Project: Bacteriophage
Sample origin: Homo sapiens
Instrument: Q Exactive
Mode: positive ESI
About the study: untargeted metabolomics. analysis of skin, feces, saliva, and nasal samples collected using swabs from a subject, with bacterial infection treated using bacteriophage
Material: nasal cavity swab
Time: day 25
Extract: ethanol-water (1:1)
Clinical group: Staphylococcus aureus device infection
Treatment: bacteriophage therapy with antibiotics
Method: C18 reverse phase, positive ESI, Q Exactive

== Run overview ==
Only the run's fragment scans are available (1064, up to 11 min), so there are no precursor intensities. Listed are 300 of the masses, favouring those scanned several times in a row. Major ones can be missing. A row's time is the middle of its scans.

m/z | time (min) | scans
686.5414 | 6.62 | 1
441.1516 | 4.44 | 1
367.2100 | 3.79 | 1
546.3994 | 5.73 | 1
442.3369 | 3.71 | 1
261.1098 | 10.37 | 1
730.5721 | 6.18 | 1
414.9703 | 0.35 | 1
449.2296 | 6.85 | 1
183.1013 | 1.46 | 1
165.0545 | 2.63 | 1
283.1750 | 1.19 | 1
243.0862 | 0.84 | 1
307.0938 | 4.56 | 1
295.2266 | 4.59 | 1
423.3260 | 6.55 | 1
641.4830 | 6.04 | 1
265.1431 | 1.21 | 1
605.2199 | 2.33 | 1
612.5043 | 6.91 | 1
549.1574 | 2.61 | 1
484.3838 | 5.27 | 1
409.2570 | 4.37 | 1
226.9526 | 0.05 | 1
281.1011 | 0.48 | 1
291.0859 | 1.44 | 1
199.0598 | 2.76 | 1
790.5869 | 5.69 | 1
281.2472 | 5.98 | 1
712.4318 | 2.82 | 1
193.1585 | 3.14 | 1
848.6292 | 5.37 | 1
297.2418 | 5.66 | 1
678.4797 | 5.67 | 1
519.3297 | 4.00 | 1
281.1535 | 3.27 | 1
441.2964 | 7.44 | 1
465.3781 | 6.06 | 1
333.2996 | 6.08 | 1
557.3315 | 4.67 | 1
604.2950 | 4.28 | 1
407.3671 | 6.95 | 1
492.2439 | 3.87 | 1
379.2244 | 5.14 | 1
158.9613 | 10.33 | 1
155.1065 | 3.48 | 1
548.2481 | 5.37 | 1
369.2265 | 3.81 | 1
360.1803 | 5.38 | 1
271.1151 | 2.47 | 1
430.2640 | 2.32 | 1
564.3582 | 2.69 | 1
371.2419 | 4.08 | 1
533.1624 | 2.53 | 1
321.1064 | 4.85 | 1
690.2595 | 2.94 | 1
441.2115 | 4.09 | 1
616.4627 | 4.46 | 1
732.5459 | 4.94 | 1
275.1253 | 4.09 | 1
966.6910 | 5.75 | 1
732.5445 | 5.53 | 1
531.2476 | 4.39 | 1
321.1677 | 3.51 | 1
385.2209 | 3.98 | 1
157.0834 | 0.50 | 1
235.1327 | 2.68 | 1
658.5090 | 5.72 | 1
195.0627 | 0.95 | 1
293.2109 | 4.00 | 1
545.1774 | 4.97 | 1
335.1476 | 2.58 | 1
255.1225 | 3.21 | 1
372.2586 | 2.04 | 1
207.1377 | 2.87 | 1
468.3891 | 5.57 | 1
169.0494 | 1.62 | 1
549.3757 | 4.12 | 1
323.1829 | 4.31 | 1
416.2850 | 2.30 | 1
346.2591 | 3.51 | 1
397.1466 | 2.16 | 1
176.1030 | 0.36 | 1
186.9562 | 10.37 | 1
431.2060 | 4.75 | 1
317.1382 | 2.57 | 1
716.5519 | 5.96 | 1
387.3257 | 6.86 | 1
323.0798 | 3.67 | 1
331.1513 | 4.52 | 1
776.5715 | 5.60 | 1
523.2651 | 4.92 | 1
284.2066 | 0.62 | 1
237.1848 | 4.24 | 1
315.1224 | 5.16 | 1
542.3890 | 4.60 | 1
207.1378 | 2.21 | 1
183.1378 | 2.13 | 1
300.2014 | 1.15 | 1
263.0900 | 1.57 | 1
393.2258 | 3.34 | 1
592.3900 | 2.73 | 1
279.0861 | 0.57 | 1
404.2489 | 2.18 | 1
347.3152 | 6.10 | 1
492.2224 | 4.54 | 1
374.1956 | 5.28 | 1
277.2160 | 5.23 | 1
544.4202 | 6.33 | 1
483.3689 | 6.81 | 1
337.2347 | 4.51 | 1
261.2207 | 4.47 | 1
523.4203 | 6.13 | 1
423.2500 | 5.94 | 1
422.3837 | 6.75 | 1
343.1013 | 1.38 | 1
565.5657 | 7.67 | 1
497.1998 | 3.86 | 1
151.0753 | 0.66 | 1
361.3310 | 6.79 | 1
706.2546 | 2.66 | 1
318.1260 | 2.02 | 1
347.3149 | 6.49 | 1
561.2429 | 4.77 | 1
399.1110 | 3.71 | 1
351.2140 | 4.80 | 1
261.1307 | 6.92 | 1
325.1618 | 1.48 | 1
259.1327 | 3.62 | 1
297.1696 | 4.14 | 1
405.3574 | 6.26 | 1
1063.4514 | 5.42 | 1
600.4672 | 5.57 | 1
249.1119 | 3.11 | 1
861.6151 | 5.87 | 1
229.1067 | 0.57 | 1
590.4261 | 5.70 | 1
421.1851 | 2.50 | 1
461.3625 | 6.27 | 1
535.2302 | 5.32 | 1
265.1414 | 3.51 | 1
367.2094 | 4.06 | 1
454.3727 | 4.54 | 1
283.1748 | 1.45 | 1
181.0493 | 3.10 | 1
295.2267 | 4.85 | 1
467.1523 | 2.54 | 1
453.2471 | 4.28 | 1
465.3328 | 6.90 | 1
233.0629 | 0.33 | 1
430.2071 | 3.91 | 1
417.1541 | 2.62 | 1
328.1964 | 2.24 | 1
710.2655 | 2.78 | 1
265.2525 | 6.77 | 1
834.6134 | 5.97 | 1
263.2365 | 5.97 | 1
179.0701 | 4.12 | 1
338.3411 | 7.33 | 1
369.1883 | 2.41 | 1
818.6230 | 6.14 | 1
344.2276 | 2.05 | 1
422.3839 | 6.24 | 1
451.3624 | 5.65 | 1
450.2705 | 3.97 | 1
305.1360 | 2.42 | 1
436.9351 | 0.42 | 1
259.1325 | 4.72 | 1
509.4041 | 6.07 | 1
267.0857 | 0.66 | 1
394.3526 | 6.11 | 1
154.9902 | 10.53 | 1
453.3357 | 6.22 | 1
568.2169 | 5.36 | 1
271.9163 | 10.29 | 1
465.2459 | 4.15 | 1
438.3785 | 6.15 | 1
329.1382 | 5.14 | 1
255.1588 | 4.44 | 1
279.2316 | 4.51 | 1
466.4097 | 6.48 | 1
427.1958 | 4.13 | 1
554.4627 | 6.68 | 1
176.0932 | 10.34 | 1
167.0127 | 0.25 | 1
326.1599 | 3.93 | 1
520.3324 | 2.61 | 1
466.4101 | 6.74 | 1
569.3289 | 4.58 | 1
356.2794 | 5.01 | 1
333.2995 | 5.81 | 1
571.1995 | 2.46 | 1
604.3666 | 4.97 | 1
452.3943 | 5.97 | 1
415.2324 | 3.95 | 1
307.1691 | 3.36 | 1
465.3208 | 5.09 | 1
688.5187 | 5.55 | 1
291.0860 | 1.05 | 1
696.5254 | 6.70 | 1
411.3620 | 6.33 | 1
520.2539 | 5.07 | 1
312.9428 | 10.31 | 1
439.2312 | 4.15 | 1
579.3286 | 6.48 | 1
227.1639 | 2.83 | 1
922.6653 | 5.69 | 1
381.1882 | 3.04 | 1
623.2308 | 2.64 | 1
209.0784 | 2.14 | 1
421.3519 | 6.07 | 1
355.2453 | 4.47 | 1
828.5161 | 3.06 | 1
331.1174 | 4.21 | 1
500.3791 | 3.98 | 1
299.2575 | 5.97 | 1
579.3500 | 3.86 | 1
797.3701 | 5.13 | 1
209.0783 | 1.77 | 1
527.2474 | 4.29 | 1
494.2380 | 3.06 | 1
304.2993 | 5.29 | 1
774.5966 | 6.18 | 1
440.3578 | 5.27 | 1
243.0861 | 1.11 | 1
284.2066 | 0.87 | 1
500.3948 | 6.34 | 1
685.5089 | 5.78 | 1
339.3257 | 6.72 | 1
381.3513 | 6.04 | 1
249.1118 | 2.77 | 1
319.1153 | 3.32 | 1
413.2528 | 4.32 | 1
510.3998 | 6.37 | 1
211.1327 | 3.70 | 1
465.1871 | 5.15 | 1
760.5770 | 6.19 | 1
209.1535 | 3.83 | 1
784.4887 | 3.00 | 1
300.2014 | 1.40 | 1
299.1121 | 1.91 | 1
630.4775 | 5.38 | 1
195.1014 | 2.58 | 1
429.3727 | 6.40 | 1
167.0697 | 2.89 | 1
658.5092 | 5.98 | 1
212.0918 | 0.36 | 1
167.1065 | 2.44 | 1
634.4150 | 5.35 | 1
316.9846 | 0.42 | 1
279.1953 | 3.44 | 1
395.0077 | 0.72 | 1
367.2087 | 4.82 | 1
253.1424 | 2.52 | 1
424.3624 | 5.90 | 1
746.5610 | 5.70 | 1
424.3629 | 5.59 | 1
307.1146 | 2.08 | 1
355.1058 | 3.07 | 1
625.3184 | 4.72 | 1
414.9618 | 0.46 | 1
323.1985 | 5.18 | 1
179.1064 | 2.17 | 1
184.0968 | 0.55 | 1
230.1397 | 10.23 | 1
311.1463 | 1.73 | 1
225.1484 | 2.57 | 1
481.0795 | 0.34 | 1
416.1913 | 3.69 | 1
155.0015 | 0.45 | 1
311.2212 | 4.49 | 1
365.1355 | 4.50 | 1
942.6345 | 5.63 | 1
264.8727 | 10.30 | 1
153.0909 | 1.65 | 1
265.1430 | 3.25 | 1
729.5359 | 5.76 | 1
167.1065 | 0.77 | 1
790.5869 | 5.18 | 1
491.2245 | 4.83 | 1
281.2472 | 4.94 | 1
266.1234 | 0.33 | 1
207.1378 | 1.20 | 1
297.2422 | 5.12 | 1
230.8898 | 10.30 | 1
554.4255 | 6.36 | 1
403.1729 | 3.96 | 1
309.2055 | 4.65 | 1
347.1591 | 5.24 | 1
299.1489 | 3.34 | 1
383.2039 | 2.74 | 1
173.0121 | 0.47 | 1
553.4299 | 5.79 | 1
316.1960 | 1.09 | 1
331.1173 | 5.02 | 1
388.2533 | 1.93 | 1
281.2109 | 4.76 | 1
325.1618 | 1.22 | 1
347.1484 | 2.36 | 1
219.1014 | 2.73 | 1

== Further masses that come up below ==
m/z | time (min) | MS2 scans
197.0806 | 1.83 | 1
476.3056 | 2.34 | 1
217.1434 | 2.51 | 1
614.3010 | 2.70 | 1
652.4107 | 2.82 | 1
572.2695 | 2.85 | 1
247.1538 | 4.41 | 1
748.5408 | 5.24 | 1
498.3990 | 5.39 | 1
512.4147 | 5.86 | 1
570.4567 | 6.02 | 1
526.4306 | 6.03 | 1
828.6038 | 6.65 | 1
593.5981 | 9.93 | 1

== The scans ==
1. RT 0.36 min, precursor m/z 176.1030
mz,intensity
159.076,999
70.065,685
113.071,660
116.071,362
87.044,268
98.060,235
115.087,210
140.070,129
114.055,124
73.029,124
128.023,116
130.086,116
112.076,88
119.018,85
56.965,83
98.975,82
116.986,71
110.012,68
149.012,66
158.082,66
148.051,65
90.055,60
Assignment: [M+H]+ of C6H13N3O3. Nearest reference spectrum Citrulline, NC(=O)NCCCC(N)C(=O)O; the fit is partial, so an isomer is as likely. (Organic acids and derivatives > Carboxylic acids and derivatives).
Fragment ions:
  159.076 C6H11N2O3+ (NH3 lost)
  116.071 C5H10NO2+ (CH4N2O lost)
  115.087 C5H11N2O+ (CH3NO2 lost)
  114.055 C5H8NO2+ (CH6N2O lost)
  113.071 C5H9N2O+ (CH5NO2 lost)
  70.065 C4H8N+

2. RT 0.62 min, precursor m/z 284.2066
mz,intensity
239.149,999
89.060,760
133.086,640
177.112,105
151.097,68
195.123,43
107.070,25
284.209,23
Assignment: [M+NH4]+ of C12H26O6; best candidate, uncertain: 3,6,9,12,15-Pentaoxaheptadecan-1-ol, CCOCCOCCOCCOCCOCCO. (p = 0.55). Likely class: Organooxygen compounds.
Possible structures for C12H26O6 [M+NH4]+ (probability):
  3,6,9,12,15-Pentaoxaheptadecan-1-ol, CCOCCOCCOCCOCCOCCO 0.55
  not listed 0.45
Fragment ions:
  284.209 C12H30NO6+ precursor
  239.149 C10H23O6+ (C2H7N lost)
  195.123 C8H19O5+ (C4H11NO lost)
  151.097 C6H15O4+
  133.086 C6H13O3+
  89.060 C4H9O2+

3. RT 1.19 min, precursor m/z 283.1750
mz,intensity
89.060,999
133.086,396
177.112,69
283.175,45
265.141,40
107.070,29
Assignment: Putatively Hexaethylene glycol (C12H26O7, [M+H]+): OCCOCCOCCOCCOCCOCCO. (Organic oxygen compounds > Organooxygen compounds).
Fragment ions:
  283.175 C12H27O7+ precursor
  177.112 C8H17O4+ (piece *CCOCCOCCOCCO)
  133.086 C6H13O3+ (piece *CCOCCOCCO)
  89.060 C4H9O2+ (piece *CCOCCO)

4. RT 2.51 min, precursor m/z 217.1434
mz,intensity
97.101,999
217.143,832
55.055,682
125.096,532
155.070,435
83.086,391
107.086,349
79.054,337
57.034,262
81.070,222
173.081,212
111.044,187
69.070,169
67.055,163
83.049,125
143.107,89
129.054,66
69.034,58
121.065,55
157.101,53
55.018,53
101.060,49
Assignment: A weak lead: MG 8:0;O, C11H22O5, [M+H-H2O]+. (p = 0.78).
Fragment ions:
  217.143 C11H21O4+ precursor
  173.081 C8H13O4+ (C3H8 lost)
  155.070 C8H11O3+
  143.107 C8H15O2+ (C3H6O2 lost)
  129.054 C6H9O3+ (C5H12O lost)
  125.096 C8H13O+ (C3H8O3 lost)
  121.065 C8H9O+
  111.044 C6H7O2+
  107.086 C8H11+
  101.060 C5H9O2+
  97.101 C7H13+
  83.086 C6H11+
  83.049 C5H7O+
  81.070 C6H9+
  79.054 C6H7+
  69.070 C5H9+
  69.034 C4H5O+
  67.055 C5H7+
  57.034 C3H5O+
  55.055 C4H7+
  55.018 C3H3O+

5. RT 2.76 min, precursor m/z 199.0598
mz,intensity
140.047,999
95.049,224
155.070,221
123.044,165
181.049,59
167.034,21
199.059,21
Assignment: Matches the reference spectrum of Syringic acid. Formula C9H10O5, ion [M+H]+, structure COc1cc(C(=O)O)cc(OC)c1O. A positional isomer or stereoisomer could give the same spectrum. Class: Benzenoids / Benzene and substituted derivatives.
Fragment ions:
  199.059 C9H11O5+ precursor
  181.049 C9H9O4+ (H2O lost)
  167.034 C8H7O4+ (CH4O lost)
  155.070 C8H11O3+ (CO2 lost)
  140.047 C7H8O3+•
  123.044 C7H7O2+ (C2H4O3 lost)
  95.049 C6H7O+

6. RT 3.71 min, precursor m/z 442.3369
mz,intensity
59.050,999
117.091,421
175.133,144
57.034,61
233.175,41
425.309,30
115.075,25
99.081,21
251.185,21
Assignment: [M+NH4]+ of C21H44O8, probably PPG (7), CC(O)COC(C)COC(C)COC(C)COC(C)COC(C)COC(C)CO. (p = 0.86). Likely class: Organooxygen compounds.
Possible structures for C21H44O8 [M+NH4]+ (probability):
  PPG (7), CC(O)COC(C)COC(C)COC(C)COC(C)COC(C)COC(C)CO 0.86
  CC(O)COCC(C)OCC(C)OCC(C)OCC(C)OCC(C)OCC(C)O 0.03
  not listed 0.11
Fragment ions:
  233.175 C12H25O4+
  175.133 C9H19O3+
  117.091 C6H13O2+
  59.050 C3H7O+
  57.034 C3H5O+

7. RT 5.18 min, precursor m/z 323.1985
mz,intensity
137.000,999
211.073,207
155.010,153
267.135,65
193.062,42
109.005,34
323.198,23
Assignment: [M+H]+ of C15H31O5P, probably butyl 3-dibutoxyphosphorylpropanoate, CCCCOC(=O)CCP(=O)(OCCCC)OCCCC. (p = 0.73). Likely class: Organic phosphonic acids and derivatives.
Possible structures for C15H31O5P [M+H]+ (probability):
  butyl 3-dibutoxyphosphorylpropanoate, CCCCOC(=O)CCP(=O)(OCCCC)OCCCC 0.73
  not listed 0.27
Fragment ions:
  323.198 C15H32O5P+ precursor
  267.135 C11H24O5P+ (C4H8 lost)
  211.073 C7H16O5P+
  193.062 C7H14O4P+
  155.010 C3H8O5P+
  137.000 C3H6O4P+

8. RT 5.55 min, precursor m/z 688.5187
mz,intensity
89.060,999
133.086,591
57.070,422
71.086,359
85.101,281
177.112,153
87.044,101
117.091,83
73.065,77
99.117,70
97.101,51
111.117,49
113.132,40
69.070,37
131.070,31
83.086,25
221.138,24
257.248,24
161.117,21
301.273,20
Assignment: [M+NH4]+ of C34H70O12; a weak lead is CCCCCCCCCCCCOCCOCCOCCOCCOCCOCCOCCOCCOCCOCCOCCO or something close to it. (p = 0.57). Likely class: Organooxygen compounds.
Fragment ions:
  177.112 C8H17O4+
  133.086 C6H13O3+
  117.091 C6H13O2+
  111.117 C8H15+
  99.117 C7H15+
  97.101 C7H13+
  89.060 C4H9O2+
  87.044 C4H7O2+
  85.101 C6H13+
  73.065 C4H9O+
  71.086 C5H11+
  57.070 C4H9+

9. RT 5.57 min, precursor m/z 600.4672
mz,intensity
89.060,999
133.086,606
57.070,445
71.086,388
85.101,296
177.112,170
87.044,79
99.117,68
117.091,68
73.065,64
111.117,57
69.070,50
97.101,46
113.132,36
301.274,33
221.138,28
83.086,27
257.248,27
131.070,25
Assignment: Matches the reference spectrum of Polidocanol. Formula C30H62O10, ion [M+NH4]+, structure C(CCCCCC)CCCCCOCCOCCOCCOCCOCCOCCOCCOCCOCCO. Chain, branch and double-bond positions are not determined. Compound class: Organooxygen compounds.
Fragment ions:
  301.274 C18H37O3+
  257.248 C16H33O2+
  221.138 C10H21O5+
  177.112 C8H17O4+
  133.086 C6H13O3+
  131.070 C6H11O3+
  117.091 C6H13O2+
  113.132 C8H17+
  111.117 C8H15+
  99.117 C7H15+
  97.101 C7H13+
  89.060 C4H9O2+
  87.044 C4H7O2+
  85.101 C6H13+
  83.086 C6H11+
  73.065 C4H9O+
  71.086 C5H11+
  69.070 C5H9+
  57.070 C4H9+

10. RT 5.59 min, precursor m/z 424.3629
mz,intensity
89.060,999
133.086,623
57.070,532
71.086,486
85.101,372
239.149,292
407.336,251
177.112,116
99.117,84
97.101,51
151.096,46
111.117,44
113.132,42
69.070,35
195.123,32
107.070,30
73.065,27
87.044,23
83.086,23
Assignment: [M+NH4]+ of C22H46O6; a weak lead is Laureth-5, CCCCCCCCCCCCOCCOCCOCCOCCOCCO or something close to it. (p = 0.69). Likely class: Organooxygen compounds.
Fragment ions:
  407.336 C22H47O6+ (NH3 lost)
  239.149 C10H23O6+
  151.096 C6H15O4+
  113.132 C8H17+
  111.117 C8H15+
  99.117 C7H15+
  97.101 C7H13+
  85.101 C6H13+
  71.086 C5H11+
  57.070 C4H9+

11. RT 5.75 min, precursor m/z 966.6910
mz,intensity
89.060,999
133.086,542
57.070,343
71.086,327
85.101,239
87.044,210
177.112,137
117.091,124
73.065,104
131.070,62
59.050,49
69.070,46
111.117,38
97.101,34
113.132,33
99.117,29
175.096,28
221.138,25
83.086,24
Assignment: [M+NH4]+ of C47H96O18; a weak lead is CCCCCCCCCCCCCOCCOCCOCCOCCOCCOCCOCCOCCOCCOCCOCCOCCOCCOCCOCCOCCOCCO or something close to it. (p = 0.51).
Possible structures for C47H96O18 [M+NH4]+ (probability):
  CCCCCCCCCCCCCOCCOCCOCCOCCOCCOCCOCCOCCOCCOCCOCCOCCOCCOCCOCCOCCOCCO 0.28
  CC(C)CCCCCCCCCCOCCOCCOCCOCCOCCOCCOCCOCCOCCOCCOCCOCCOCCOCCOCCOCCOCCO 0.15
  not listed 0.57
Fragment ions:
  177.112 C8H17O4+
  133.086 C6H13O3+
  131.070 C6H11O3+
  117.091 C6H13O2+
  89.060 C4H9O2+
  87.044 C4H7O2+
  85.101 C6H13+
  73.065 C4H9O+
  71.086 C5H11+
  69.070 C5H9+
  59.050 C3H7O+
  57.070 C4H9+

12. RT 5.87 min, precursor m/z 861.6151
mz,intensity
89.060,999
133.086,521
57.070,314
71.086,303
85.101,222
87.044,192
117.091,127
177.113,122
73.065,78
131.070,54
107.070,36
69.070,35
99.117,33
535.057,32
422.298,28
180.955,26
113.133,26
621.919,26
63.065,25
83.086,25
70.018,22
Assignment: [M+H]+ of C43H88O16; a weak lead is CCCCCCCCCCCCCOCCOCCOCCOCCOCCOCCOCCOCCOCCOCCOCCOCCOCCOCCOCCO or something close to it. (p = 0.58). Likely class: Organooxygen compounds.
Fragment ions:
  177.113 C8H17O4+
  133.086 C6H13O3+
  131.070 C6H11O3+
  117.091 C6H13O2+
  89.060 C4H9O2+
  87.044 C4H7O2+
  85.101 C6H13+
  73.065 C4H9O+
  71.086 C5H11+
  57.070 C4H9+

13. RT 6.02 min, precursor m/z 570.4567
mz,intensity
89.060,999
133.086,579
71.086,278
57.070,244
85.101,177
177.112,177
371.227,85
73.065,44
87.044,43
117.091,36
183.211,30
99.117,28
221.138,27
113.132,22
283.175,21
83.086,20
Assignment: [M+NH4]+ of C29H60O9; a weak lead is CCCCCCCCCCCCCOCCOCCOCCOCCOCCOCCOCCOCCO or something close to it. (p = 0.52). Likely class: Organooxygen compounds.
Possible structures for C29H60O9 [M+NH4]+ (probability):
  CCCCCCCCCCCCCOCCOCCOCCOCCOCCOCCOCCOCCO 0.41
  CC(C)CCCCCCCCCCOCCOCCOCCOCCOCCOCCOCCOCCO 0.10
  not listed 0.49
Fragment ions:
  371.227 C16H35O9+
  177.112 C8H17O4+
  133.086 C6H13O3+
  89.060 C4H9O2+
  87.044 C4H7O2+
  85.101 C6H13+
  73.065 C4H9O+
  71.086 C5H11+
  57.070 C4H9+

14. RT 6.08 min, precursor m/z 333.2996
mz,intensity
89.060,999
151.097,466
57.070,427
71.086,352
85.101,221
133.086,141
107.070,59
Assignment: [M+H]+ of C19H40O4; a weak lead is 2-[2-(2-tridecoxyethoxy)ethoxy]ethanol, CCCCCCCCCCCCCOCCOCCOCCO or something close to it. (p = 0.65). Likely class: Organooxygen compounds.
Fragment ions:
  151.097 C6H15O4+
  107.070 C4H11O3+
  85.101 C6H13+
  71.086 C5H11+
  57.070 C4H9+

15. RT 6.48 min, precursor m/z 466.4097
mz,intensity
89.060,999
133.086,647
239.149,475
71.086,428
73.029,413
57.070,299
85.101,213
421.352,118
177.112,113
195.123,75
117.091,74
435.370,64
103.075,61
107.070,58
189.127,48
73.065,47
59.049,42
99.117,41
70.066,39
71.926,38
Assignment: [M+NH4]+ of C25H52O6; a weak lead is CCCCCCCCCCCCCCCOCCOCCOCCOCCOCCO or something close to it. (p = 0.56). Likely class: Organooxygen compounds.
Fragment ions:
  421.352 C23H49O6+ (C2H7N lost)
  239.149 C10H23O6+
  195.123 C8H19O5+
  189.127 C13H17O+
  117.091 C6H13O2+
  107.070 C4H11O3+
  103.075 C5H11O2+
  99.117 C7H15+
  85.101 C6H13+
  73.065 C4H9O+
  73.029 C3H5O2+
  71.086 C5H11+
  59.049 C3H7O+
  57.070 C4H9+

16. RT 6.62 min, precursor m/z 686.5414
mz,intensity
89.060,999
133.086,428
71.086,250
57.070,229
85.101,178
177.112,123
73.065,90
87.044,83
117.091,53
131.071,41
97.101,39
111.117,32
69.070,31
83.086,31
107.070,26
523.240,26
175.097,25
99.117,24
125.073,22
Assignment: [M+NH4]+ of C35H72O11; a weak lead is CCCCCCCCCCCCCCCOCCOCCOCCOCCOCCOCCOCCOCCOCCOCCO or something close to it. (p = 0.52). Likely class: Organooxygen compounds.
Possible structures for C35H72O11 [M+NH4]+ (probability):
  CCCCCCCCCCCCCCCOCCOCCOCCOCCOCCOCCOCCOCCOCCOCCO 0.40
  not listed 0.60
Fragment ions:
  177.112 C8H17O4+
  133.086 C6H13O3+
  131.071 C6H11O3+
  117.091 C6H13O2+
  89.060 C4H9O2+
  87.044 C4H7O2+
  85.101 C6H13+
  73.065 C4H9O+
  71.086 C5H11+
  57.070 C4H9+

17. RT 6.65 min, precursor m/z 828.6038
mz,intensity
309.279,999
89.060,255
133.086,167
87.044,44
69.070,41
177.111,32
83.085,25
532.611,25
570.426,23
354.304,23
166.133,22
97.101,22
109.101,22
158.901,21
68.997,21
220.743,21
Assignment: [M+NH4]+ of C42H82O14; a weak lead is CCCCCCCCC=CCCCCCCCC(=O)OCCOCCOCCOCCOCCOCCOCCOCCOCCOCCOCCOCCO or something close to it. (p = 0.67).
Fragment ions:
  309.279 C20H37O2+
  133.086 C6H13O3+
  89.060 C4H9O2+
  87.044 C4H7O2+
  69.070 C5H9+

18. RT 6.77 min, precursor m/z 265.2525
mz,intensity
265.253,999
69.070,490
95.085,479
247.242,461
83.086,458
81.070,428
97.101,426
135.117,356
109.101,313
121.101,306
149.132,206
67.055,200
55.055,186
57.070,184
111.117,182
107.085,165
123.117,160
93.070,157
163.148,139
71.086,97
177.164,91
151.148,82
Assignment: [M+H-H2O]+ of FA 18:1, C18H34O2; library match, given at the level the spectrum supports. Double-bond position and branching are not determined. Compound class: fatty acid.
Fragment ions:
  265.253 C18H33O+ precursor
  247.242 C18H31+ (H2O lost)
  177.164 C13H21+ (C5H12O lost)
  163.148 C12H19+
  151.148 C11H19+
  149.132 C11H17+
  135.117 C10H15+
  123.117 C9H15+
  121.101 C9H13+
  111.117 C8H15+
  109.101 C8H13+
  107.085 C8H11+
  97.101 C7H13+
  95.085 C7H11+
  93.070 C7H9+
  83.086 C6H11+
  81.070 C6H9+
  71.086 C5H11+
  69.070 C5H9+
  67.055 C5H7+
  57.070 C4H9+
  55.055 C4H7+

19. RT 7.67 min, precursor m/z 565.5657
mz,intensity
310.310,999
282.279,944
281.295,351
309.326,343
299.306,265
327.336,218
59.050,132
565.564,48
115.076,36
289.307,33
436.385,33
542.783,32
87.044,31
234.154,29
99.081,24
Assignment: Likely N-[2-(hexadecanoylamino)ethyl]octadecanamide, CCCCCCCCCCCCCCCCCC(=O)NCCNC(=O)CCCCCCCCCCCCCCC or a close isomer (C36H72N2O2, [M+H]+). (p = 0.73). Likely class: Fatty Acyls.
Fragment ions:
  565.564 C36H73N2O2+ precursor
  327.336 C20H43N2O+
  310.310 C20H40NO+
  309.326 C20H41N2+
  299.306 C18H39N2O+
  282.279 C18H36NO+
  281.295 C18H37N2+
  59.050 C3H7O+

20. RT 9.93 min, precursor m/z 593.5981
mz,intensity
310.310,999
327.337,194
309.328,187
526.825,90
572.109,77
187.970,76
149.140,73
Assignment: Likely CCCCCCCCCCCCCCCCCC(=O)NCCNC(=O)CCCCCCCCCCCCCCCCC or a close isomer (C38H76N2O2, [M+H]+). (p = 0.73). Likely class: Fatty Acyls.
Fragment ions:
  327.337 C20H43N2O+
  310.310 C20H40NO+

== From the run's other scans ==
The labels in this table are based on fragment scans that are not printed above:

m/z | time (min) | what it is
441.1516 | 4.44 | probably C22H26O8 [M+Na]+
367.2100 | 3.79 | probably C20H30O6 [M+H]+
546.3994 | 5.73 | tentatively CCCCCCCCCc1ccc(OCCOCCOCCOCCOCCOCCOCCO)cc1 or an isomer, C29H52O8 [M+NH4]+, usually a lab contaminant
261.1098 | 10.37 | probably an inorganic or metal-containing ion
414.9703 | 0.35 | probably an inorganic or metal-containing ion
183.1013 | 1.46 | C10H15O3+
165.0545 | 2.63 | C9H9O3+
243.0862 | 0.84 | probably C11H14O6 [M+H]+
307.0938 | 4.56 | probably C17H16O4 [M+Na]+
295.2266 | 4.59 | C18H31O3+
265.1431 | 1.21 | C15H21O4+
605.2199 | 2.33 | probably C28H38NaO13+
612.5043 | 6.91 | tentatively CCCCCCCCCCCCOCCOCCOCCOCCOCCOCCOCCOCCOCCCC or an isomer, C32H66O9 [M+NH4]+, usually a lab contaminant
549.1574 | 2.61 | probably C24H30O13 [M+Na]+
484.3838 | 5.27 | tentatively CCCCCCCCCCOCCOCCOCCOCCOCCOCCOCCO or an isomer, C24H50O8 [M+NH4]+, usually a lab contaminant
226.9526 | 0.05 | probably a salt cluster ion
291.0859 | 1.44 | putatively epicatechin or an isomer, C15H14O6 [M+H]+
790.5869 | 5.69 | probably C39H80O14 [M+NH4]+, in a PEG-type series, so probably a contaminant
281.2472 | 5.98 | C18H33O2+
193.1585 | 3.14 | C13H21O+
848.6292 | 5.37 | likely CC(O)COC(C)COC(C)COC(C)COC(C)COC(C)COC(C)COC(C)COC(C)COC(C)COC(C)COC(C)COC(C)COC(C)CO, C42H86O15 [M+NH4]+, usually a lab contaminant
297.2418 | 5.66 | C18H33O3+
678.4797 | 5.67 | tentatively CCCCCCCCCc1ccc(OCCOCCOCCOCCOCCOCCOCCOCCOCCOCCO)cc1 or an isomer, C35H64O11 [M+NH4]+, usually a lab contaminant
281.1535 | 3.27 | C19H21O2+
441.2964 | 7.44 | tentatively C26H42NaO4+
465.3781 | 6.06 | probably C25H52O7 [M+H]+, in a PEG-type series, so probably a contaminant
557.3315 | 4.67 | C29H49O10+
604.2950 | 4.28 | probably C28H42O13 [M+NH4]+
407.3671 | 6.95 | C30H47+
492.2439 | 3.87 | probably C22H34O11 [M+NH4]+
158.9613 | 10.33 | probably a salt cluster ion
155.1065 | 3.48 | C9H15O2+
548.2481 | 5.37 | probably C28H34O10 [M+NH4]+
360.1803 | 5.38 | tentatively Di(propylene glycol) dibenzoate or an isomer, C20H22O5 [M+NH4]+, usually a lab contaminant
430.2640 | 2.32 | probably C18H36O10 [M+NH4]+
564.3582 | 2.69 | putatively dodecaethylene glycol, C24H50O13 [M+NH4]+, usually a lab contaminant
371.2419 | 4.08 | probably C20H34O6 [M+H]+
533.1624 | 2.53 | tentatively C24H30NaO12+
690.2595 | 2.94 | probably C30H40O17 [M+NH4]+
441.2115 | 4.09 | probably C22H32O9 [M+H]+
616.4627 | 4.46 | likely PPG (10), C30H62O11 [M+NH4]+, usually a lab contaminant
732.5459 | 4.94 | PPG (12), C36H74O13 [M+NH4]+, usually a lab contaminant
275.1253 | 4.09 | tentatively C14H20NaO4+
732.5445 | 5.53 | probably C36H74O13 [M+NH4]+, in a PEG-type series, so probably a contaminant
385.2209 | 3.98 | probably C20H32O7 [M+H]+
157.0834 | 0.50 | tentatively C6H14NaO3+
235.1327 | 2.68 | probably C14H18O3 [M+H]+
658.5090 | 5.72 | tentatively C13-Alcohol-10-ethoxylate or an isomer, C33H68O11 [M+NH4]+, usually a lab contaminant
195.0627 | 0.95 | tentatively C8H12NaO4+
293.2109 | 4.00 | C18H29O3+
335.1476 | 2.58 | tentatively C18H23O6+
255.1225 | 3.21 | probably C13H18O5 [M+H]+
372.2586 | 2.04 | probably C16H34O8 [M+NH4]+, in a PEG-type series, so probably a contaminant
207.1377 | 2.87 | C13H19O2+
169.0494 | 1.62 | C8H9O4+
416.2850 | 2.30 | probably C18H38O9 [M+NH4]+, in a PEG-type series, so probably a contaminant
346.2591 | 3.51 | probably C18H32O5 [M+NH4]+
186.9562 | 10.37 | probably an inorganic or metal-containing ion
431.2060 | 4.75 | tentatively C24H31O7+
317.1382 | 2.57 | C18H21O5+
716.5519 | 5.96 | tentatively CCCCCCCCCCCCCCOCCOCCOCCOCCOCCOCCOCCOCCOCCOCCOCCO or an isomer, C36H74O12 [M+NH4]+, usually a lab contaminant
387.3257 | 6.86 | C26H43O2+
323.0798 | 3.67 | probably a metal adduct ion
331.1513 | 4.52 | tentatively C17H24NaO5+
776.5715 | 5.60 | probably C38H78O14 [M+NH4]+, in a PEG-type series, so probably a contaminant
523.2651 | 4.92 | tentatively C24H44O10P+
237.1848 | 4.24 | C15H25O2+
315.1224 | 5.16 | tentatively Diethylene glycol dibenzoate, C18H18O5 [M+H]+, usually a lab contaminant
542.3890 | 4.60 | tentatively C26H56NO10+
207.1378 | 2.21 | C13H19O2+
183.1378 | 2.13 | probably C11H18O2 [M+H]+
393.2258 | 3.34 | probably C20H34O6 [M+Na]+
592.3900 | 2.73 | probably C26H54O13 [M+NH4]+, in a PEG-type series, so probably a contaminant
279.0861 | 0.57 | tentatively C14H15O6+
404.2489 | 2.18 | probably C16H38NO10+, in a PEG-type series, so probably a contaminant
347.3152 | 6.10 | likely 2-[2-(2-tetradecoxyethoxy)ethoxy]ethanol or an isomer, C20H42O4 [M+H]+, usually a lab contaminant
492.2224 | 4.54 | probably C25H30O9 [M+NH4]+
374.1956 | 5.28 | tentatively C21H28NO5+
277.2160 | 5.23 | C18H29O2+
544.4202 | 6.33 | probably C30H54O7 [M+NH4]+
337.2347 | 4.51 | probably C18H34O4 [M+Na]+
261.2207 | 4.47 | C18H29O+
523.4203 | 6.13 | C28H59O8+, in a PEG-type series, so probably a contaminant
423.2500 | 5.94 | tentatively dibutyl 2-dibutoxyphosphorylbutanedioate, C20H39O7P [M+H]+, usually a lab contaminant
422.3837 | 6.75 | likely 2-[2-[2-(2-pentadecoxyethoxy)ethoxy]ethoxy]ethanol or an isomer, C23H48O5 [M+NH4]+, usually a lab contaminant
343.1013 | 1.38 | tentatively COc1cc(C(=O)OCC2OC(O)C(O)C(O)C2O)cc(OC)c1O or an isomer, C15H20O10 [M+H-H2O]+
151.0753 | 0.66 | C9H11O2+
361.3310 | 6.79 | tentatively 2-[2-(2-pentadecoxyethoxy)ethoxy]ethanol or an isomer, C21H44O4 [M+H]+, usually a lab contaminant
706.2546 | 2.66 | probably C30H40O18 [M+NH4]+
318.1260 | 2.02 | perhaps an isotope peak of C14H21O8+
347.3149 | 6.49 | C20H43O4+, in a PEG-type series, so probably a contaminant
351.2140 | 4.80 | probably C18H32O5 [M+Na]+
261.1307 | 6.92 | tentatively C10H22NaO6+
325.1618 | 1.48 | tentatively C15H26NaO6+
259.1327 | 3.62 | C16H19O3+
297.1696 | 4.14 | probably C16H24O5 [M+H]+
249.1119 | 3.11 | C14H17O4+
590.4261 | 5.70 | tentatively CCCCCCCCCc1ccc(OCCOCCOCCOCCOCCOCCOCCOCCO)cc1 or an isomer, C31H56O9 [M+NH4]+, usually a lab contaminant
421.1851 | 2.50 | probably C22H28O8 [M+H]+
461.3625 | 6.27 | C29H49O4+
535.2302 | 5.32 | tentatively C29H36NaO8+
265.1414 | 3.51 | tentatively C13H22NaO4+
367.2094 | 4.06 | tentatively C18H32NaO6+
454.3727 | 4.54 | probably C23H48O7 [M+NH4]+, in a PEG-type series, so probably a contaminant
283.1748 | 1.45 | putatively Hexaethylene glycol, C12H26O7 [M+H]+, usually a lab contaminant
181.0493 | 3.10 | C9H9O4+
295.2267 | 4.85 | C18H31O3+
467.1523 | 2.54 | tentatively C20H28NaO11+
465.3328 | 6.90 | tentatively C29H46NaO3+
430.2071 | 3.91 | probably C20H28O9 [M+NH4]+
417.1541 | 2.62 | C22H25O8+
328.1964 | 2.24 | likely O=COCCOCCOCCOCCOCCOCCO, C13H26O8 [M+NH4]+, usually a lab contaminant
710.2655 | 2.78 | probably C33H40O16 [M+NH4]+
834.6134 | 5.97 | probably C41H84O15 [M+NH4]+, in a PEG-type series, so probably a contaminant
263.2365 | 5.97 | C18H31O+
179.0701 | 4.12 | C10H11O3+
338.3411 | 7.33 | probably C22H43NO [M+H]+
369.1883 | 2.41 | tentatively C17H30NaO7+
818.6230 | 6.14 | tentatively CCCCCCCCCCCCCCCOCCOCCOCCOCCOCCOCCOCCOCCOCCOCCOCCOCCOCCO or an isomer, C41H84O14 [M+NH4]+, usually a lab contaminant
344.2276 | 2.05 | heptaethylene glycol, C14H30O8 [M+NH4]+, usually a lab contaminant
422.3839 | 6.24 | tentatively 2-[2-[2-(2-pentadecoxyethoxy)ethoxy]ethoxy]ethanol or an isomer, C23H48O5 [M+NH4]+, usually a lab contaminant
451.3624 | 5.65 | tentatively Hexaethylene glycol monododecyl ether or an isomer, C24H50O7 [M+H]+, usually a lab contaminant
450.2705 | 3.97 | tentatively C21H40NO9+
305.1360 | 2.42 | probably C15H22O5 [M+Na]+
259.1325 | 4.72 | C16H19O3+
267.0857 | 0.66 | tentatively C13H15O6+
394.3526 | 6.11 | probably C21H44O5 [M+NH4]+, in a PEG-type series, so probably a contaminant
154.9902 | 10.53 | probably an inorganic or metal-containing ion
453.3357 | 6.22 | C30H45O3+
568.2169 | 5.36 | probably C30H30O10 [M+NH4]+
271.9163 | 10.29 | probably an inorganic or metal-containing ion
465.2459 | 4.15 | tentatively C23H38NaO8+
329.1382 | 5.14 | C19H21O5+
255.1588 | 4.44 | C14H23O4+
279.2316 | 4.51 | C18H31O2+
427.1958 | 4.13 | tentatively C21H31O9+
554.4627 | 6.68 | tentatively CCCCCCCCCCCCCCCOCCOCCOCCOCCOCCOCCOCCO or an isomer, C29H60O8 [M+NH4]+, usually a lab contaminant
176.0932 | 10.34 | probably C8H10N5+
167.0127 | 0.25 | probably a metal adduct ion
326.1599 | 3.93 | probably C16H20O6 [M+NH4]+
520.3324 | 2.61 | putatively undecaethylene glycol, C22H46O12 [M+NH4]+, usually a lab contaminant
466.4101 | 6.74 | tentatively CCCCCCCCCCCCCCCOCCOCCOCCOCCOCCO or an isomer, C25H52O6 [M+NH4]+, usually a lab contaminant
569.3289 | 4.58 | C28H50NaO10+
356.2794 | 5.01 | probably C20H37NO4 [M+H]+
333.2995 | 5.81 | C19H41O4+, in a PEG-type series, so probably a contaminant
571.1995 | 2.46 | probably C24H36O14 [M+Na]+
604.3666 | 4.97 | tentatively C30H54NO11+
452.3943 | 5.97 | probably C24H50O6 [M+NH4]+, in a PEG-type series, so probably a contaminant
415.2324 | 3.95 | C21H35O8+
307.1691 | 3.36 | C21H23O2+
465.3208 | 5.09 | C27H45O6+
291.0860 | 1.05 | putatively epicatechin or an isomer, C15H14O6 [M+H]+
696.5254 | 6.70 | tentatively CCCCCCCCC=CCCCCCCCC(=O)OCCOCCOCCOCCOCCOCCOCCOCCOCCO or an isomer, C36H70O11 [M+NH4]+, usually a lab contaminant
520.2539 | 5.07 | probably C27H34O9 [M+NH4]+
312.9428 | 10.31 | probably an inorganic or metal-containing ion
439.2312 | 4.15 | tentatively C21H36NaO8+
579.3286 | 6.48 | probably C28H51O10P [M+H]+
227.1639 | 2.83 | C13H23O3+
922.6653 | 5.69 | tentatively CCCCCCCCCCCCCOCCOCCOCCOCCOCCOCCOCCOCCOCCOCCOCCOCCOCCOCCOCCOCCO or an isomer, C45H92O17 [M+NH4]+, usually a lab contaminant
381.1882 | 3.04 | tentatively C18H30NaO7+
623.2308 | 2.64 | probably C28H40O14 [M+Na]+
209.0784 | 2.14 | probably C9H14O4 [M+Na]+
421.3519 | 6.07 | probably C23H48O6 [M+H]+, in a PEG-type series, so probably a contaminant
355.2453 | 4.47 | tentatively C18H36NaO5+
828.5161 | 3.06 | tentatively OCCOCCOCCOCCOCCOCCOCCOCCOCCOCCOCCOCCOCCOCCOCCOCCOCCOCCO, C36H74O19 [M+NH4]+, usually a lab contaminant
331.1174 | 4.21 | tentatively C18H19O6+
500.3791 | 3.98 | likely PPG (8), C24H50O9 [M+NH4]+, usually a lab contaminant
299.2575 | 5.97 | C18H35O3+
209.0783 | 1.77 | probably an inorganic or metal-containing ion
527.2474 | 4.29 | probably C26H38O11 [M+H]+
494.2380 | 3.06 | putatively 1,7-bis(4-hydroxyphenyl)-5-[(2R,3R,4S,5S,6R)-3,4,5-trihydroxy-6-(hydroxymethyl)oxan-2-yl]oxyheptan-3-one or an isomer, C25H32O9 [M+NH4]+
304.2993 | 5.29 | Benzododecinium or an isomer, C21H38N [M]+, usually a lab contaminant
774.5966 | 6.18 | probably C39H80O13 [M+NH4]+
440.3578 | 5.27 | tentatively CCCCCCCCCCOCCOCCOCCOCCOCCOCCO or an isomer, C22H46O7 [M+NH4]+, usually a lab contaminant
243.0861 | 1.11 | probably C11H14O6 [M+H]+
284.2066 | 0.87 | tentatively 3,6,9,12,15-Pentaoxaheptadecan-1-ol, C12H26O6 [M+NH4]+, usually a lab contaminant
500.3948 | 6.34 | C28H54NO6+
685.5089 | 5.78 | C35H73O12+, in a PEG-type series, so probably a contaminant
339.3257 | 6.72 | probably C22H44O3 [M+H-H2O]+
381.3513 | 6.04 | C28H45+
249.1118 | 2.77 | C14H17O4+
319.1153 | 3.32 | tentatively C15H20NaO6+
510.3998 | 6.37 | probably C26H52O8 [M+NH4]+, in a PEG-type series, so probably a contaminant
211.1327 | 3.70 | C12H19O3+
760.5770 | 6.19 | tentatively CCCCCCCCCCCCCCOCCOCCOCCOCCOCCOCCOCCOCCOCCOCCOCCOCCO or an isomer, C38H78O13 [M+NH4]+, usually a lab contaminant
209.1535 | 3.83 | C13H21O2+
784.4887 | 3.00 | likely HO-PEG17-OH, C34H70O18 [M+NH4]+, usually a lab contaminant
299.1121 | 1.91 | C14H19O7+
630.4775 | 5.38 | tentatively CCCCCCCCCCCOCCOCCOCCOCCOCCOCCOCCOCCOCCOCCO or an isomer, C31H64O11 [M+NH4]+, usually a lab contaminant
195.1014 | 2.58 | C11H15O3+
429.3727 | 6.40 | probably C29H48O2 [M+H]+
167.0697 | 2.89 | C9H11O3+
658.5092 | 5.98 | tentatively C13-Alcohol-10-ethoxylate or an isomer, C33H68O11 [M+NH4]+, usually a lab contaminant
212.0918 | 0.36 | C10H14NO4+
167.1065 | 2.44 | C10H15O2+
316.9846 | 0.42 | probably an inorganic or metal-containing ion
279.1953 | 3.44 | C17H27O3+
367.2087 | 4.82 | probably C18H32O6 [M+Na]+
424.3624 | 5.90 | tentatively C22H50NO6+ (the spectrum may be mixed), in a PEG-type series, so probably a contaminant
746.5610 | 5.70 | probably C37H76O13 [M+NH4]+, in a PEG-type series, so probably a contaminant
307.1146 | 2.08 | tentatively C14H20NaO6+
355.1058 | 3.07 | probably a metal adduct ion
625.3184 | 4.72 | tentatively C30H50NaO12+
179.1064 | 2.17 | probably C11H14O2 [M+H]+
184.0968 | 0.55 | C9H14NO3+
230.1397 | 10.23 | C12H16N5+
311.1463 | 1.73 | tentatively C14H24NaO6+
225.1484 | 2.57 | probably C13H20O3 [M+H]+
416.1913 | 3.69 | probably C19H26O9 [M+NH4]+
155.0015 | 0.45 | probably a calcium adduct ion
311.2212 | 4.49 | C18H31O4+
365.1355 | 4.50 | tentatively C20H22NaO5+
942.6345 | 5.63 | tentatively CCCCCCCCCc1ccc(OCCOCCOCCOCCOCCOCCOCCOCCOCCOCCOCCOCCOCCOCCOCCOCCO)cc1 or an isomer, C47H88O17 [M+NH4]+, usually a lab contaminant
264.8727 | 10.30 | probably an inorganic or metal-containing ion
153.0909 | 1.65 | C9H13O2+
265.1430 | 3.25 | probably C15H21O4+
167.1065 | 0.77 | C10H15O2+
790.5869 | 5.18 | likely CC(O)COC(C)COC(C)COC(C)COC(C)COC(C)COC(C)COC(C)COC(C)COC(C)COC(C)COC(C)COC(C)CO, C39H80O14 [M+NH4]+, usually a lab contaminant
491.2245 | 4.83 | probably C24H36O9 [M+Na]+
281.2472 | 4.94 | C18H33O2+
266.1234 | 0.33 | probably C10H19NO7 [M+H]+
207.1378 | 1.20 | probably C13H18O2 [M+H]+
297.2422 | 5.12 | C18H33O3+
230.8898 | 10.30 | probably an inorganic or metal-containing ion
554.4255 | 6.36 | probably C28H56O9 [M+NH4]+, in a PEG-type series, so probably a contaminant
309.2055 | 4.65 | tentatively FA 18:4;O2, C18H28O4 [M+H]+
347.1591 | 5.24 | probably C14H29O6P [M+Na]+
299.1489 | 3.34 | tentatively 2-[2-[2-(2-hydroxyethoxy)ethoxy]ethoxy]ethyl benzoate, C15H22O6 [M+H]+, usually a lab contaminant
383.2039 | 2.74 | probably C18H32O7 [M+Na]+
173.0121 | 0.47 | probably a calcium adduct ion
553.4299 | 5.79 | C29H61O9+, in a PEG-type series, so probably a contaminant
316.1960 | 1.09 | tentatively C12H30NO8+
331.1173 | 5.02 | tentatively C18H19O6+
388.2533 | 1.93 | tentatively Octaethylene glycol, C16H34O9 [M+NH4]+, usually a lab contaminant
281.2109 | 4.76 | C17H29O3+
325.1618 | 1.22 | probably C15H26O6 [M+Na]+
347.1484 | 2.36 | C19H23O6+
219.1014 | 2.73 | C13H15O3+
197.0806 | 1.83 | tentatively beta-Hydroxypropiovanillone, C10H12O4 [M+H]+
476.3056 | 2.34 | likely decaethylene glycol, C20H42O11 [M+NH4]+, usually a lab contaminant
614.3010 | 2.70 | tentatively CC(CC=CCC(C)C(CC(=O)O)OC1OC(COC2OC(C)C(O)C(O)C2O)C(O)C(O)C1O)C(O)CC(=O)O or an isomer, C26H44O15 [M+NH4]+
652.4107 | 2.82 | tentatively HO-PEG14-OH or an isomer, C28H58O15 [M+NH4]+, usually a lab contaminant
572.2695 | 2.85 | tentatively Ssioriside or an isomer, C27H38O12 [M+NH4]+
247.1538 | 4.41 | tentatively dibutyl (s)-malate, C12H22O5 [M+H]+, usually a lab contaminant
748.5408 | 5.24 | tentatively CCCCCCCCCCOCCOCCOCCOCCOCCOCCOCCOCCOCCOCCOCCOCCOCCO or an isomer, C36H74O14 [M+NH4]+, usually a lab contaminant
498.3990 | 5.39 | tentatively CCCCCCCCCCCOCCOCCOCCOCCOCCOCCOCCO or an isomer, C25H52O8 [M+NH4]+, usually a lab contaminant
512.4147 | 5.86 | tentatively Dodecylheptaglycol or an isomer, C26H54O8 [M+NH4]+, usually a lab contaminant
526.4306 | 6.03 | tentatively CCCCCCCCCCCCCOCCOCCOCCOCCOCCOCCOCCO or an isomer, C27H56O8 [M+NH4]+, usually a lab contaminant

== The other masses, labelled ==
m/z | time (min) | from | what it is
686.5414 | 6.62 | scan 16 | tentatively CCCCCCCCCCCCCCCOCCOCCOCCOCCOCCOCCOCCOCCOCCOCCO or an isomer, C35H72O11 [M+NH4]+, usually a lab contaminant
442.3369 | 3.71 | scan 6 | likely PPG (7), C21H44O8 [M+NH4]+, usually a lab contaminant
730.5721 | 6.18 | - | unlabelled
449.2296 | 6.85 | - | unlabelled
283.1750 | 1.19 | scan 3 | putatively Hexaethylene glycol, C12H26O7 [M+H]+, usually a lab contaminant
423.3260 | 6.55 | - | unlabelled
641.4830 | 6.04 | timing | probably [M+H]+ of the molecule that gives 658.5092 (tentatively C13-Alcohol-10-ethoxylate or an isomer), usually a lab contaminant
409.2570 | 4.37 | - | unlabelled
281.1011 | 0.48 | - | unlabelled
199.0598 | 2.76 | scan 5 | putatively Syringic acid, C9H10O5 [M+H]+
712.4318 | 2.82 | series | likely a PEG-type polymer or detergent, in a series 44.026 Da apart in neutral mass
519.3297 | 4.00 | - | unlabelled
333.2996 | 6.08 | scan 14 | tentatively 2-[2-(2-tridecoxyethoxy)ethoxy]ethanol or an isomer, C19H40O4 [M+H]+, usually a lab contaminant
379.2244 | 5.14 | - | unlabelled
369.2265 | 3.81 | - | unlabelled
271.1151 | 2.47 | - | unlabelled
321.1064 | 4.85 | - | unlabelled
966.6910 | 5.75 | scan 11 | tentatively CCCCCCCCCCCCCOCCOCCOCCOCCOCCOCCOCCOCCOCCOCCOCCOCCOCCOCCOCCOCCOCCO or an isomer, C47H96O18 [M+NH4]+, usually a lab contaminant
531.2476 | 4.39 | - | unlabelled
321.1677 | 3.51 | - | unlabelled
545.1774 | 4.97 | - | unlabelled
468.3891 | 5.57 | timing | probably [M+NH4]+ of the molecule that gives 451.3624 (tentatively Hexaethylene glycol monododecyl ether or an isomer), usually a lab contaminant
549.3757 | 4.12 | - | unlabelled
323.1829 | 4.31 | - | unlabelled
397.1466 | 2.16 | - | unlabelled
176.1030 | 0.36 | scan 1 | tentatively Citrulline or an isomer, C6H13N3O3 [M+H]+
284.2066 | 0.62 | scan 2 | tentatively 3,6,9,12,15-Pentaoxaheptadecan-1-ol, C12H26O6 [M+NH4]+, usually a lab contaminant
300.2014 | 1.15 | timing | probably [M+NH4]+ of the molecule that gives 283.1750 (putatively Hexaethylene glycol), usually a lab contaminant
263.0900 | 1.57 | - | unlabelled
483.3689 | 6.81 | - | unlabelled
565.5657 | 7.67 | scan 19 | likely N-[2-(hexadecanoylamino)ethyl]octadecanamide or an isomer, C36H72N2O2 [M+H]+, usually a lab contaminant
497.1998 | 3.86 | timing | probably [M+Na]+ of the molecule that gives 492.2439 (C22H34O11)
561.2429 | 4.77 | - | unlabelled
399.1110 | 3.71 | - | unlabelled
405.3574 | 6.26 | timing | probably [M+H]+ of the molecule that gives 422.3839 (C23H48O5), usually a lab contaminant
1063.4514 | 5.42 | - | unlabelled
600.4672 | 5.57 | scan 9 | putatively Polidocanol or an isomer, C30H62O10 [M+NH4]+, usually a lab contaminant
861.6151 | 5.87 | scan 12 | tentatively CCCCCCCCCCCCCOCCOCCOCCOCCOCCOCCOCCOCCOCCOCCOCCOCCOCCOCCOCCO or an isomer, C43H88O16 [M+H]+, usually a lab contaminant
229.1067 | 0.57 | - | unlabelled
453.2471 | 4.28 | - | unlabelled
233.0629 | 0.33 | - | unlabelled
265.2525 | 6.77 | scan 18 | putatively FA 18:1, C18H34O2 [M+H-H2O]+
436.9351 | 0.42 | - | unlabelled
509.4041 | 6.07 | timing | probably [M+H]+ of the molecule that gives 526.4306 (tentatively CCCCCCCCCCCCCOCCOCCOCCOCCOCCOCCOCCO or an isomer), usually a lab contaminant
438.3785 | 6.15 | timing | probably [M+NH4]+ of the molecule that gives 421.3519 (C23H48O6), in a PEG-type series, so probably a contaminant
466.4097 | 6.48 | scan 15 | tentatively CCCCCCCCCCCCCCCOCCOCCOCCOCCOCCO or an isomer, C25H52O6 [M+NH4]+, usually a lab contaminant
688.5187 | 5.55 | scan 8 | tentatively CCCCCCCCCCCCOCCOCCOCCOCCOCCOCCOCCOCCOCCOCCOCCO or an isomer, C34H70O12 [M+NH4]+, usually a lab contaminant
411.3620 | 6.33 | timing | probably [M+H-H2O]+ of the molecule that gives 429.3727 (C29H48O2)
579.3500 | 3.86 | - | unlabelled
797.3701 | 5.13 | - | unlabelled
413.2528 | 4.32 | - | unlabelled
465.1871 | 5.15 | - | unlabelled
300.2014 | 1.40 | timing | probably [M+NH4]+ of the molecule that gives 283.1748 (putatively Hexaethylene glycol), usually a lab contaminant
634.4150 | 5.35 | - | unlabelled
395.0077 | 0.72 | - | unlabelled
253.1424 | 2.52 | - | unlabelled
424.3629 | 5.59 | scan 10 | tentatively Laureth-5 or an isomer, C22H46O6 [M+NH4]+, usually a lab contaminant
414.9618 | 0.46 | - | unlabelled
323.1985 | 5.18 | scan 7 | likely butyl 3-dibutoxyphosphorylpropanoate, C15H31O5P [M+H]+, usually a lab contaminant
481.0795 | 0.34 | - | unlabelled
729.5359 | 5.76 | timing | probably [M+H]+ of the molecule that gives 746.5610 (C37H76O13), in a PEG-type series, so probably a contaminant
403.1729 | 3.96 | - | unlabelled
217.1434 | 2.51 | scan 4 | tentatively MG 8:0;O, C11H22O5 [M+H-H2O]+
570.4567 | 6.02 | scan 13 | tentatively CCCCCCCCCCCCCOCCOCCOCCOCCOCCOCCOCCOCCO or an isomer, C29H60O9 [M+NH4]+, usually a lab contaminant
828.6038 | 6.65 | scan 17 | tentatively CCCCCCCCC=CCCCCCCCC(=O)OCCOCCOCCOCCOCCOCCOCCOCCOCCOCCOCCOCCO or an isomer, C42H82O14 [M+NH4]+, usually a lab contaminant
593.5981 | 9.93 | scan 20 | likely CCCCCCCCCCCCCCCCCC(=O)NCCNC(=O)CCCCCCCCCCCCCCCCC or an isomer, C38H76N2O2 [M+H]+, usually a lab contaminant

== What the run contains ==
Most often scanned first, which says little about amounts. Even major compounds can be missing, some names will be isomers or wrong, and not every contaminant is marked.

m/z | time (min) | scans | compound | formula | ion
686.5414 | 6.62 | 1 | tentatively CCCCCCCCCCCCCCCOCCOCCOCCOCCOCCOCCOCCOCCOCCOCCO or an isomer, usually a lab contaminant | C35H72O11 | [M+NH4]+
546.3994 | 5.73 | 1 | tentatively CCCCCCCCCc1ccc(OCCOCCOCCOCCOCCOCCOCCO)cc1 or an isomer, usually a lab contaminant | C29H52O8 | [M+NH4]+
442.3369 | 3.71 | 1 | likely PPG (7), usually a lab contaminant | C21H44O8 | [M+NH4]+
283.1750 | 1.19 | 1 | putatively Hexaethylene glycol, usually a lab contaminant | C12H26O7 | [M+H]+
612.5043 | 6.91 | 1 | tentatively CCCCCCCCCCCCOCCOCCOCCOCCOCCOCCOCCOCCOCCCC or an isomer, usually a lab contaminant | C32H66O9 | [M+NH4]+
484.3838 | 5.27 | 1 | tentatively CCCCCCCCCCOCCOCCOCCOCCOCCOCCOCCO or an isomer, usually a lab contaminant | C24H50O8 | [M+NH4]+
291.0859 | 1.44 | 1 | putatively epicatechin or an isomer | C15H14O6 | [M+H]+
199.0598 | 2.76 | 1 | putatively Syringic acid | C9H10O5 | [M+H]+
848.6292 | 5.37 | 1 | likely CC(O)COC(C)COC(C)COC(C)COC(C)COC(C)COC(C)COC(C)COC(C)COC(C)COC(C)COC(C)COC(C)COC(C)CO, usually a lab contaminant | C42H86O15 | [M+NH4]+
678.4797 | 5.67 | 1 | tentatively CCCCCCCCCc1ccc(OCCOCCOCCOCCOCCOCCOCCOCCOCCOCCO)cc1 or an isomer, usually a lab contaminant | C35H64O11 | [M+NH4]+
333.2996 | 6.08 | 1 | tentatively 2-[2-(2-tridecoxyethoxy)ethoxy]ethanol or an isomer, usually a lab contaminant | C19H40O4 | [M+H]+
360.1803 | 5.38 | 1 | tentatively Di(propylene glycol) dibenzoate or an isomer, usually a lab contaminant | C20H22O5 | [M+NH4]+
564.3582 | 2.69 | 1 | putatively dodecaethylene glycol, usually a lab contaminant | C24H50O13 | [M+NH4]+
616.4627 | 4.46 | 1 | likely PPG (10), usually a lab contaminant | C30H62O11 | [M+NH4]+
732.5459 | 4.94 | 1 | PPG (12), usually a lab contaminant | C36H74O13 | [M+NH4]+
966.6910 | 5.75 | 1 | tentatively CCCCCCCCCCCCCOCCOCCOCCOCCOCCOCCOCCOCCOCCOCCOCCOCCOCCOCCOCCOCCOCCO or an isomer, usually a lab contaminant | C47H96O18 | [M+NH4]+
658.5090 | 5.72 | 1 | tentatively C13-Alcohol-10-ethoxylate or an isomer, usually a lab contaminant | C33H68O11 | [M+NH4]+
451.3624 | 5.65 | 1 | tentatively Hexaethylene glycol monododecyl ether or an isomer, usually a lab contaminant | C24H50O7 | [M+H]+
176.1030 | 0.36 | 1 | tentatively Citrulline or an isomer | C6H13N3O3 | [M+H]+
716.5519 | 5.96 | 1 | tentatively CCCCCCCCCCCCCCOCCOCCOCCOCCOCCOCCOCCOCCOCCOCCOCCO or an isomer, usually a lab contaminant | C36H74O12 | [M+NH4]+
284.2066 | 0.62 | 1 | tentatively 3,6,9,12,15-Pentaoxaheptadecan-1-ol, usually a lab contaminant | C12H26O6 | [M+NH4]+
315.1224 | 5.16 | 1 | tentatively Diethylene glycol dibenzoate, usually a lab contaminant | C18H18O5 | [M+H]+
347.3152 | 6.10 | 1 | likely 2-[2-(2-tetradecoxyethoxy)ethoxy]ethanol or an isomer, usually a lab contaminant | C20H42O4 | [M+H]+
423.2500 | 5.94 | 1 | tentatively dibutyl 2-dibutoxyphosphorylbutanedioate, usually a lab contaminant | C20H39O7P | [M+H]+
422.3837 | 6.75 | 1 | likely 2-[2-[2-(2-pentadecoxyethoxy)ethoxy]ethoxy]ethanol or an isomer, usually a lab contaminant | C23H48O5 | [M+NH4]+
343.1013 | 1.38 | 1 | tentatively COc1cc(C(=O)OCC2OC(O)C(O)C(O)C2O)cc(OC)c1O or an isomer | C15H20O10 | [M+H-H2O]+
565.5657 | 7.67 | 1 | likely N-[2-(hexadecanoylamino)ethyl]octadecanamide or an isomer, usually a lab contaminant | C36H72N2O2 | [M+H]+
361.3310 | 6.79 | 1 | tentatively 2-[2-(2-pentadecoxyethoxy)ethoxy]ethanol or an isomer, usually a lab contaminant | C21H44O4 | [M+H]+
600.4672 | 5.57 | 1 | putatively Polidocanol or an isomer, usually a lab contaminant | C30H62O10 | [M+NH4]+
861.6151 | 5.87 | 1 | tentatively CCCCCCCCCCCCCOCCOCCOCCOCCOCCOCCOCCOCCOCCOCCOCCOCCOCCOCCOCCO or an isomer, usually a lab contaminant | C43H88O16 | [M+H]+
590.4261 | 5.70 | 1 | tentatively CCCCCCCCCc1ccc(OCCOCCOCCOCCOCCOCCOCCOCCO)cc1 or an isomer, usually a lab contaminant | C31H56O9 | [M+NH4]+
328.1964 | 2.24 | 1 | likely O=COCCOCCOCCOCCOCCOCCO, usually a lab contaminant | C13H26O8 | [M+NH4]+
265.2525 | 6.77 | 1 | putatively FA 18:1 | C18H34O2 | [M+H-H2O]+
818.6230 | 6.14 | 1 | tentatively CCCCCCCCCCCCCCCOCCOCCOCCOCCOCCOCCOCCOCCOCCOCCOCCOCCOCCO or an isomer, usually a lab contaminant | C41H84O14 | [M+NH4]+
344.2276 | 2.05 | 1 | heptaethylene glycol, usually a lab contaminant | C14H30O8 | [M+NH4]+
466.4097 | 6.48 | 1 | tentatively CCCCCCCCCCCCCCCOCCOCCOCCOCCOCCO or an isomer, usually a lab contaminant | C25H52O6 | [M+NH4]+
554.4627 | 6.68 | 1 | tentatively CCCCCCCCCCCCCCCOCCOCCOCCOCCOCCOCCOCCO or an isomer, usually a lab contaminant | C29H60O8 | [M+NH4]+
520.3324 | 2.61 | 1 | putatively undecaethylene glycol, usually a lab contaminant | C22H46O12 | [M+NH4]+
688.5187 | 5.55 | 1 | tentatively CCCCCCCCCCCCOCCOCCOCCOCCOCCOCCOCCOCCOCCOCCOCCO or an isomer, usually a lab contaminant | C34H70O12 | [M+NH4]+
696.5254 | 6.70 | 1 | tentatively CCCCCCCCC=CCCCCCCCC(=O)OCCOCCOCCOCCOCCOCCOCCOCCOCCO or an isomer, usually a lab contaminant | C36H70O11 | [M+NH4]+
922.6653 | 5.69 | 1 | tentatively CCCCCCCCCCCCCOCCOCCOCCOCCOCCOCCOCCOCCOCCOCCOCCOCCOCCOCCOCCOCCO or an isomer, usually a lab contaminant | C45H92O17 | [M+NH4]+
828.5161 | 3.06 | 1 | tentatively OCCOCCOCCOCCOCCOCCOCCOCCOCCOCCOCCOCCOCCOCCOCCOCCOCCOCCO, usually a lab contaminant | C36H74O19 | [M+NH4]+
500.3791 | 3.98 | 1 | likely PPG (8), usually a lab contaminant | C24H50O9 | [M+NH4]+
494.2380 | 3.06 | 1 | putatively 1,7-bis(4-hydroxyphenyl)-5-[(2R,3R,4S,5S,6R)-3,4,5-trihydroxy-6-(hydroxymethyl)oxan-2-yl]oxyheptan-3-one or an isomer | C25H32O9 | [M+NH4]+
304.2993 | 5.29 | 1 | Benzododecinium or an isomer, usually a lab contaminant | C21H38N | [M]+
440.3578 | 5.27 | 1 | tentatively CCCCCCCCCCOCCOCCOCCOCCOCCOCCO or an isomer, usually a lab contaminant | C22H46O7 | [M+NH4]+
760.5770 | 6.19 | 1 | tentatively CCCCCCCCCCCCCCOCCOCCOCCOCCOCCOCCOCCOCCOCCOCCOCCOCCO or an isomer, usually a lab contaminant | C38H78O13 | [M+NH4]+
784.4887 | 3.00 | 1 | likely HO-PEG17-OH, usually a lab contaminant | C34H70O18 | [M+NH4]+
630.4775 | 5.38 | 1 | tentatively CCCCCCCCCCCOCCOCCOCCOCCOCCOCCOCCOCCOCCOCCO or an isomer, usually a lab contaminant | C31H64O11 | [M+NH4]+
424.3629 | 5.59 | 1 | tentatively Laureth-5 or an isomer, usually a lab contaminant | C22H46O6 | [M+NH4]+
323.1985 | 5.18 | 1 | likely butyl 3-dibutoxyphosphorylpropanoate, usually a lab contaminant | C15H31O5P | [M+H]+
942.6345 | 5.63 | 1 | tentatively CCCCCCCCCc1ccc(OCCOCCOCCOCCOCCOCCOCCOCCOCCOCCOCCOCCOCCOCCOCCOCCO)cc1 or an isomer, usually a lab contaminant | C47H88O17 | [M+NH4]+
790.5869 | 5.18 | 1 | likely CC(O)COC(C)COC(C)COC(C)COC(C)COC(C)COC(C)COC(C)COC(C)COC(C)COC(C)COC(C)COC(C)CO, usually a lab contaminant | C39H80O14 | [M+NH4]+
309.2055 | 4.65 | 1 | tentatively FA 18:4;O2 | C18H28O4 | [M+H]+
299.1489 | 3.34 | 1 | tentatively 2-[2-[2-(2-hydroxyethoxy)ethoxy]ethoxy]ethyl benzoate, usually a lab contaminant | C15H22O6 | [M+H]+
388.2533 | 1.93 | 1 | tentatively Octaethylene glycol, usually a lab contaminant | C16H34O9 | [M+NH4]+
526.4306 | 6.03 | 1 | tentatively CCCCCCCCCCCCCOCCOCCOCCOCCOCCOCCOCCO or an isomer, usually a lab contaminant | C27H56O8 | [M+NH4]+
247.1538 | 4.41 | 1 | tentatively dibutyl (s)-malate, usually a lab contaminant | C12H22O5 | [M+H]+
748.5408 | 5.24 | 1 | tentatively CCCCCCCCCCOCCOCCOCCOCCOCCOCCOCCOCCOCCOCCOCCOCCOCCO or an isomer, usually a lab contaminant | C36H74O14 | [M+NH4]+
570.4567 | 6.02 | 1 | tentatively CCCCCCCCCCCCCOCCOCCOCCOCCOCCOCCOCCOCCO or an isomer, usually a lab contaminant | C29H60O9 | [M+NH4]+
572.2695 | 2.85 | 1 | tentatively Ssioriside or an isomer | C27H38O12 | [M+NH4]+
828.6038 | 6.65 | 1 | tentatively CCCCCCCCC=CCCCCCCCC(=O)OCCOCCOCCOCCOCCOCCOCCOCCOCCOCCOCCOCCO or an isomer, usually a lab contaminant | C42H82O14 | [M+NH4]+
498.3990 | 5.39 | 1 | tentatively CCCCCCCCCCCOCCOCCOCCOCCOCCOCCOCCO or an isomer, usually a lab contaminant | C25H52O8 | [M+NH4]+
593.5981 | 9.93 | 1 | likely CCCCCCCCCCCCCCCCCC(=O)NCCNC(=O)CCCCCCCCCCCCCCCCC or an isomer, usually a lab contaminant | C38H76N2O2 | [M+H]+
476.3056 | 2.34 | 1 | likely decaethylene glycol, usually a lab contaminant | C20H42O11 | [M+NH4]+
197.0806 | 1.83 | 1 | tentatively beta-Hydroxypropiovanillone | C10H12O4 | [M+H]+
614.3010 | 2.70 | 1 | tentatively CC(CC=CCC(C)C(CC(=O)O)OC1OC(COC2OC(C)C(O)C(O)C2O)C(O)C(O)C1O)C(O)CC(=O)O or an isomer | C26H44O15 | [M+NH4]+
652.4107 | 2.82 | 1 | tentatively HO-PEG14-OH or an isomer, usually a lab contaminant | C28H58O15 | [M+NH4]+
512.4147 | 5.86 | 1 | tentatively Dodecylheptaglycol or an isomer, usually a lab contaminant | C26H54O8 | [M+NH4]+
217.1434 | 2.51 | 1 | tentatively MG 8:0;O | C11H22O5 | [M+H-H2O]+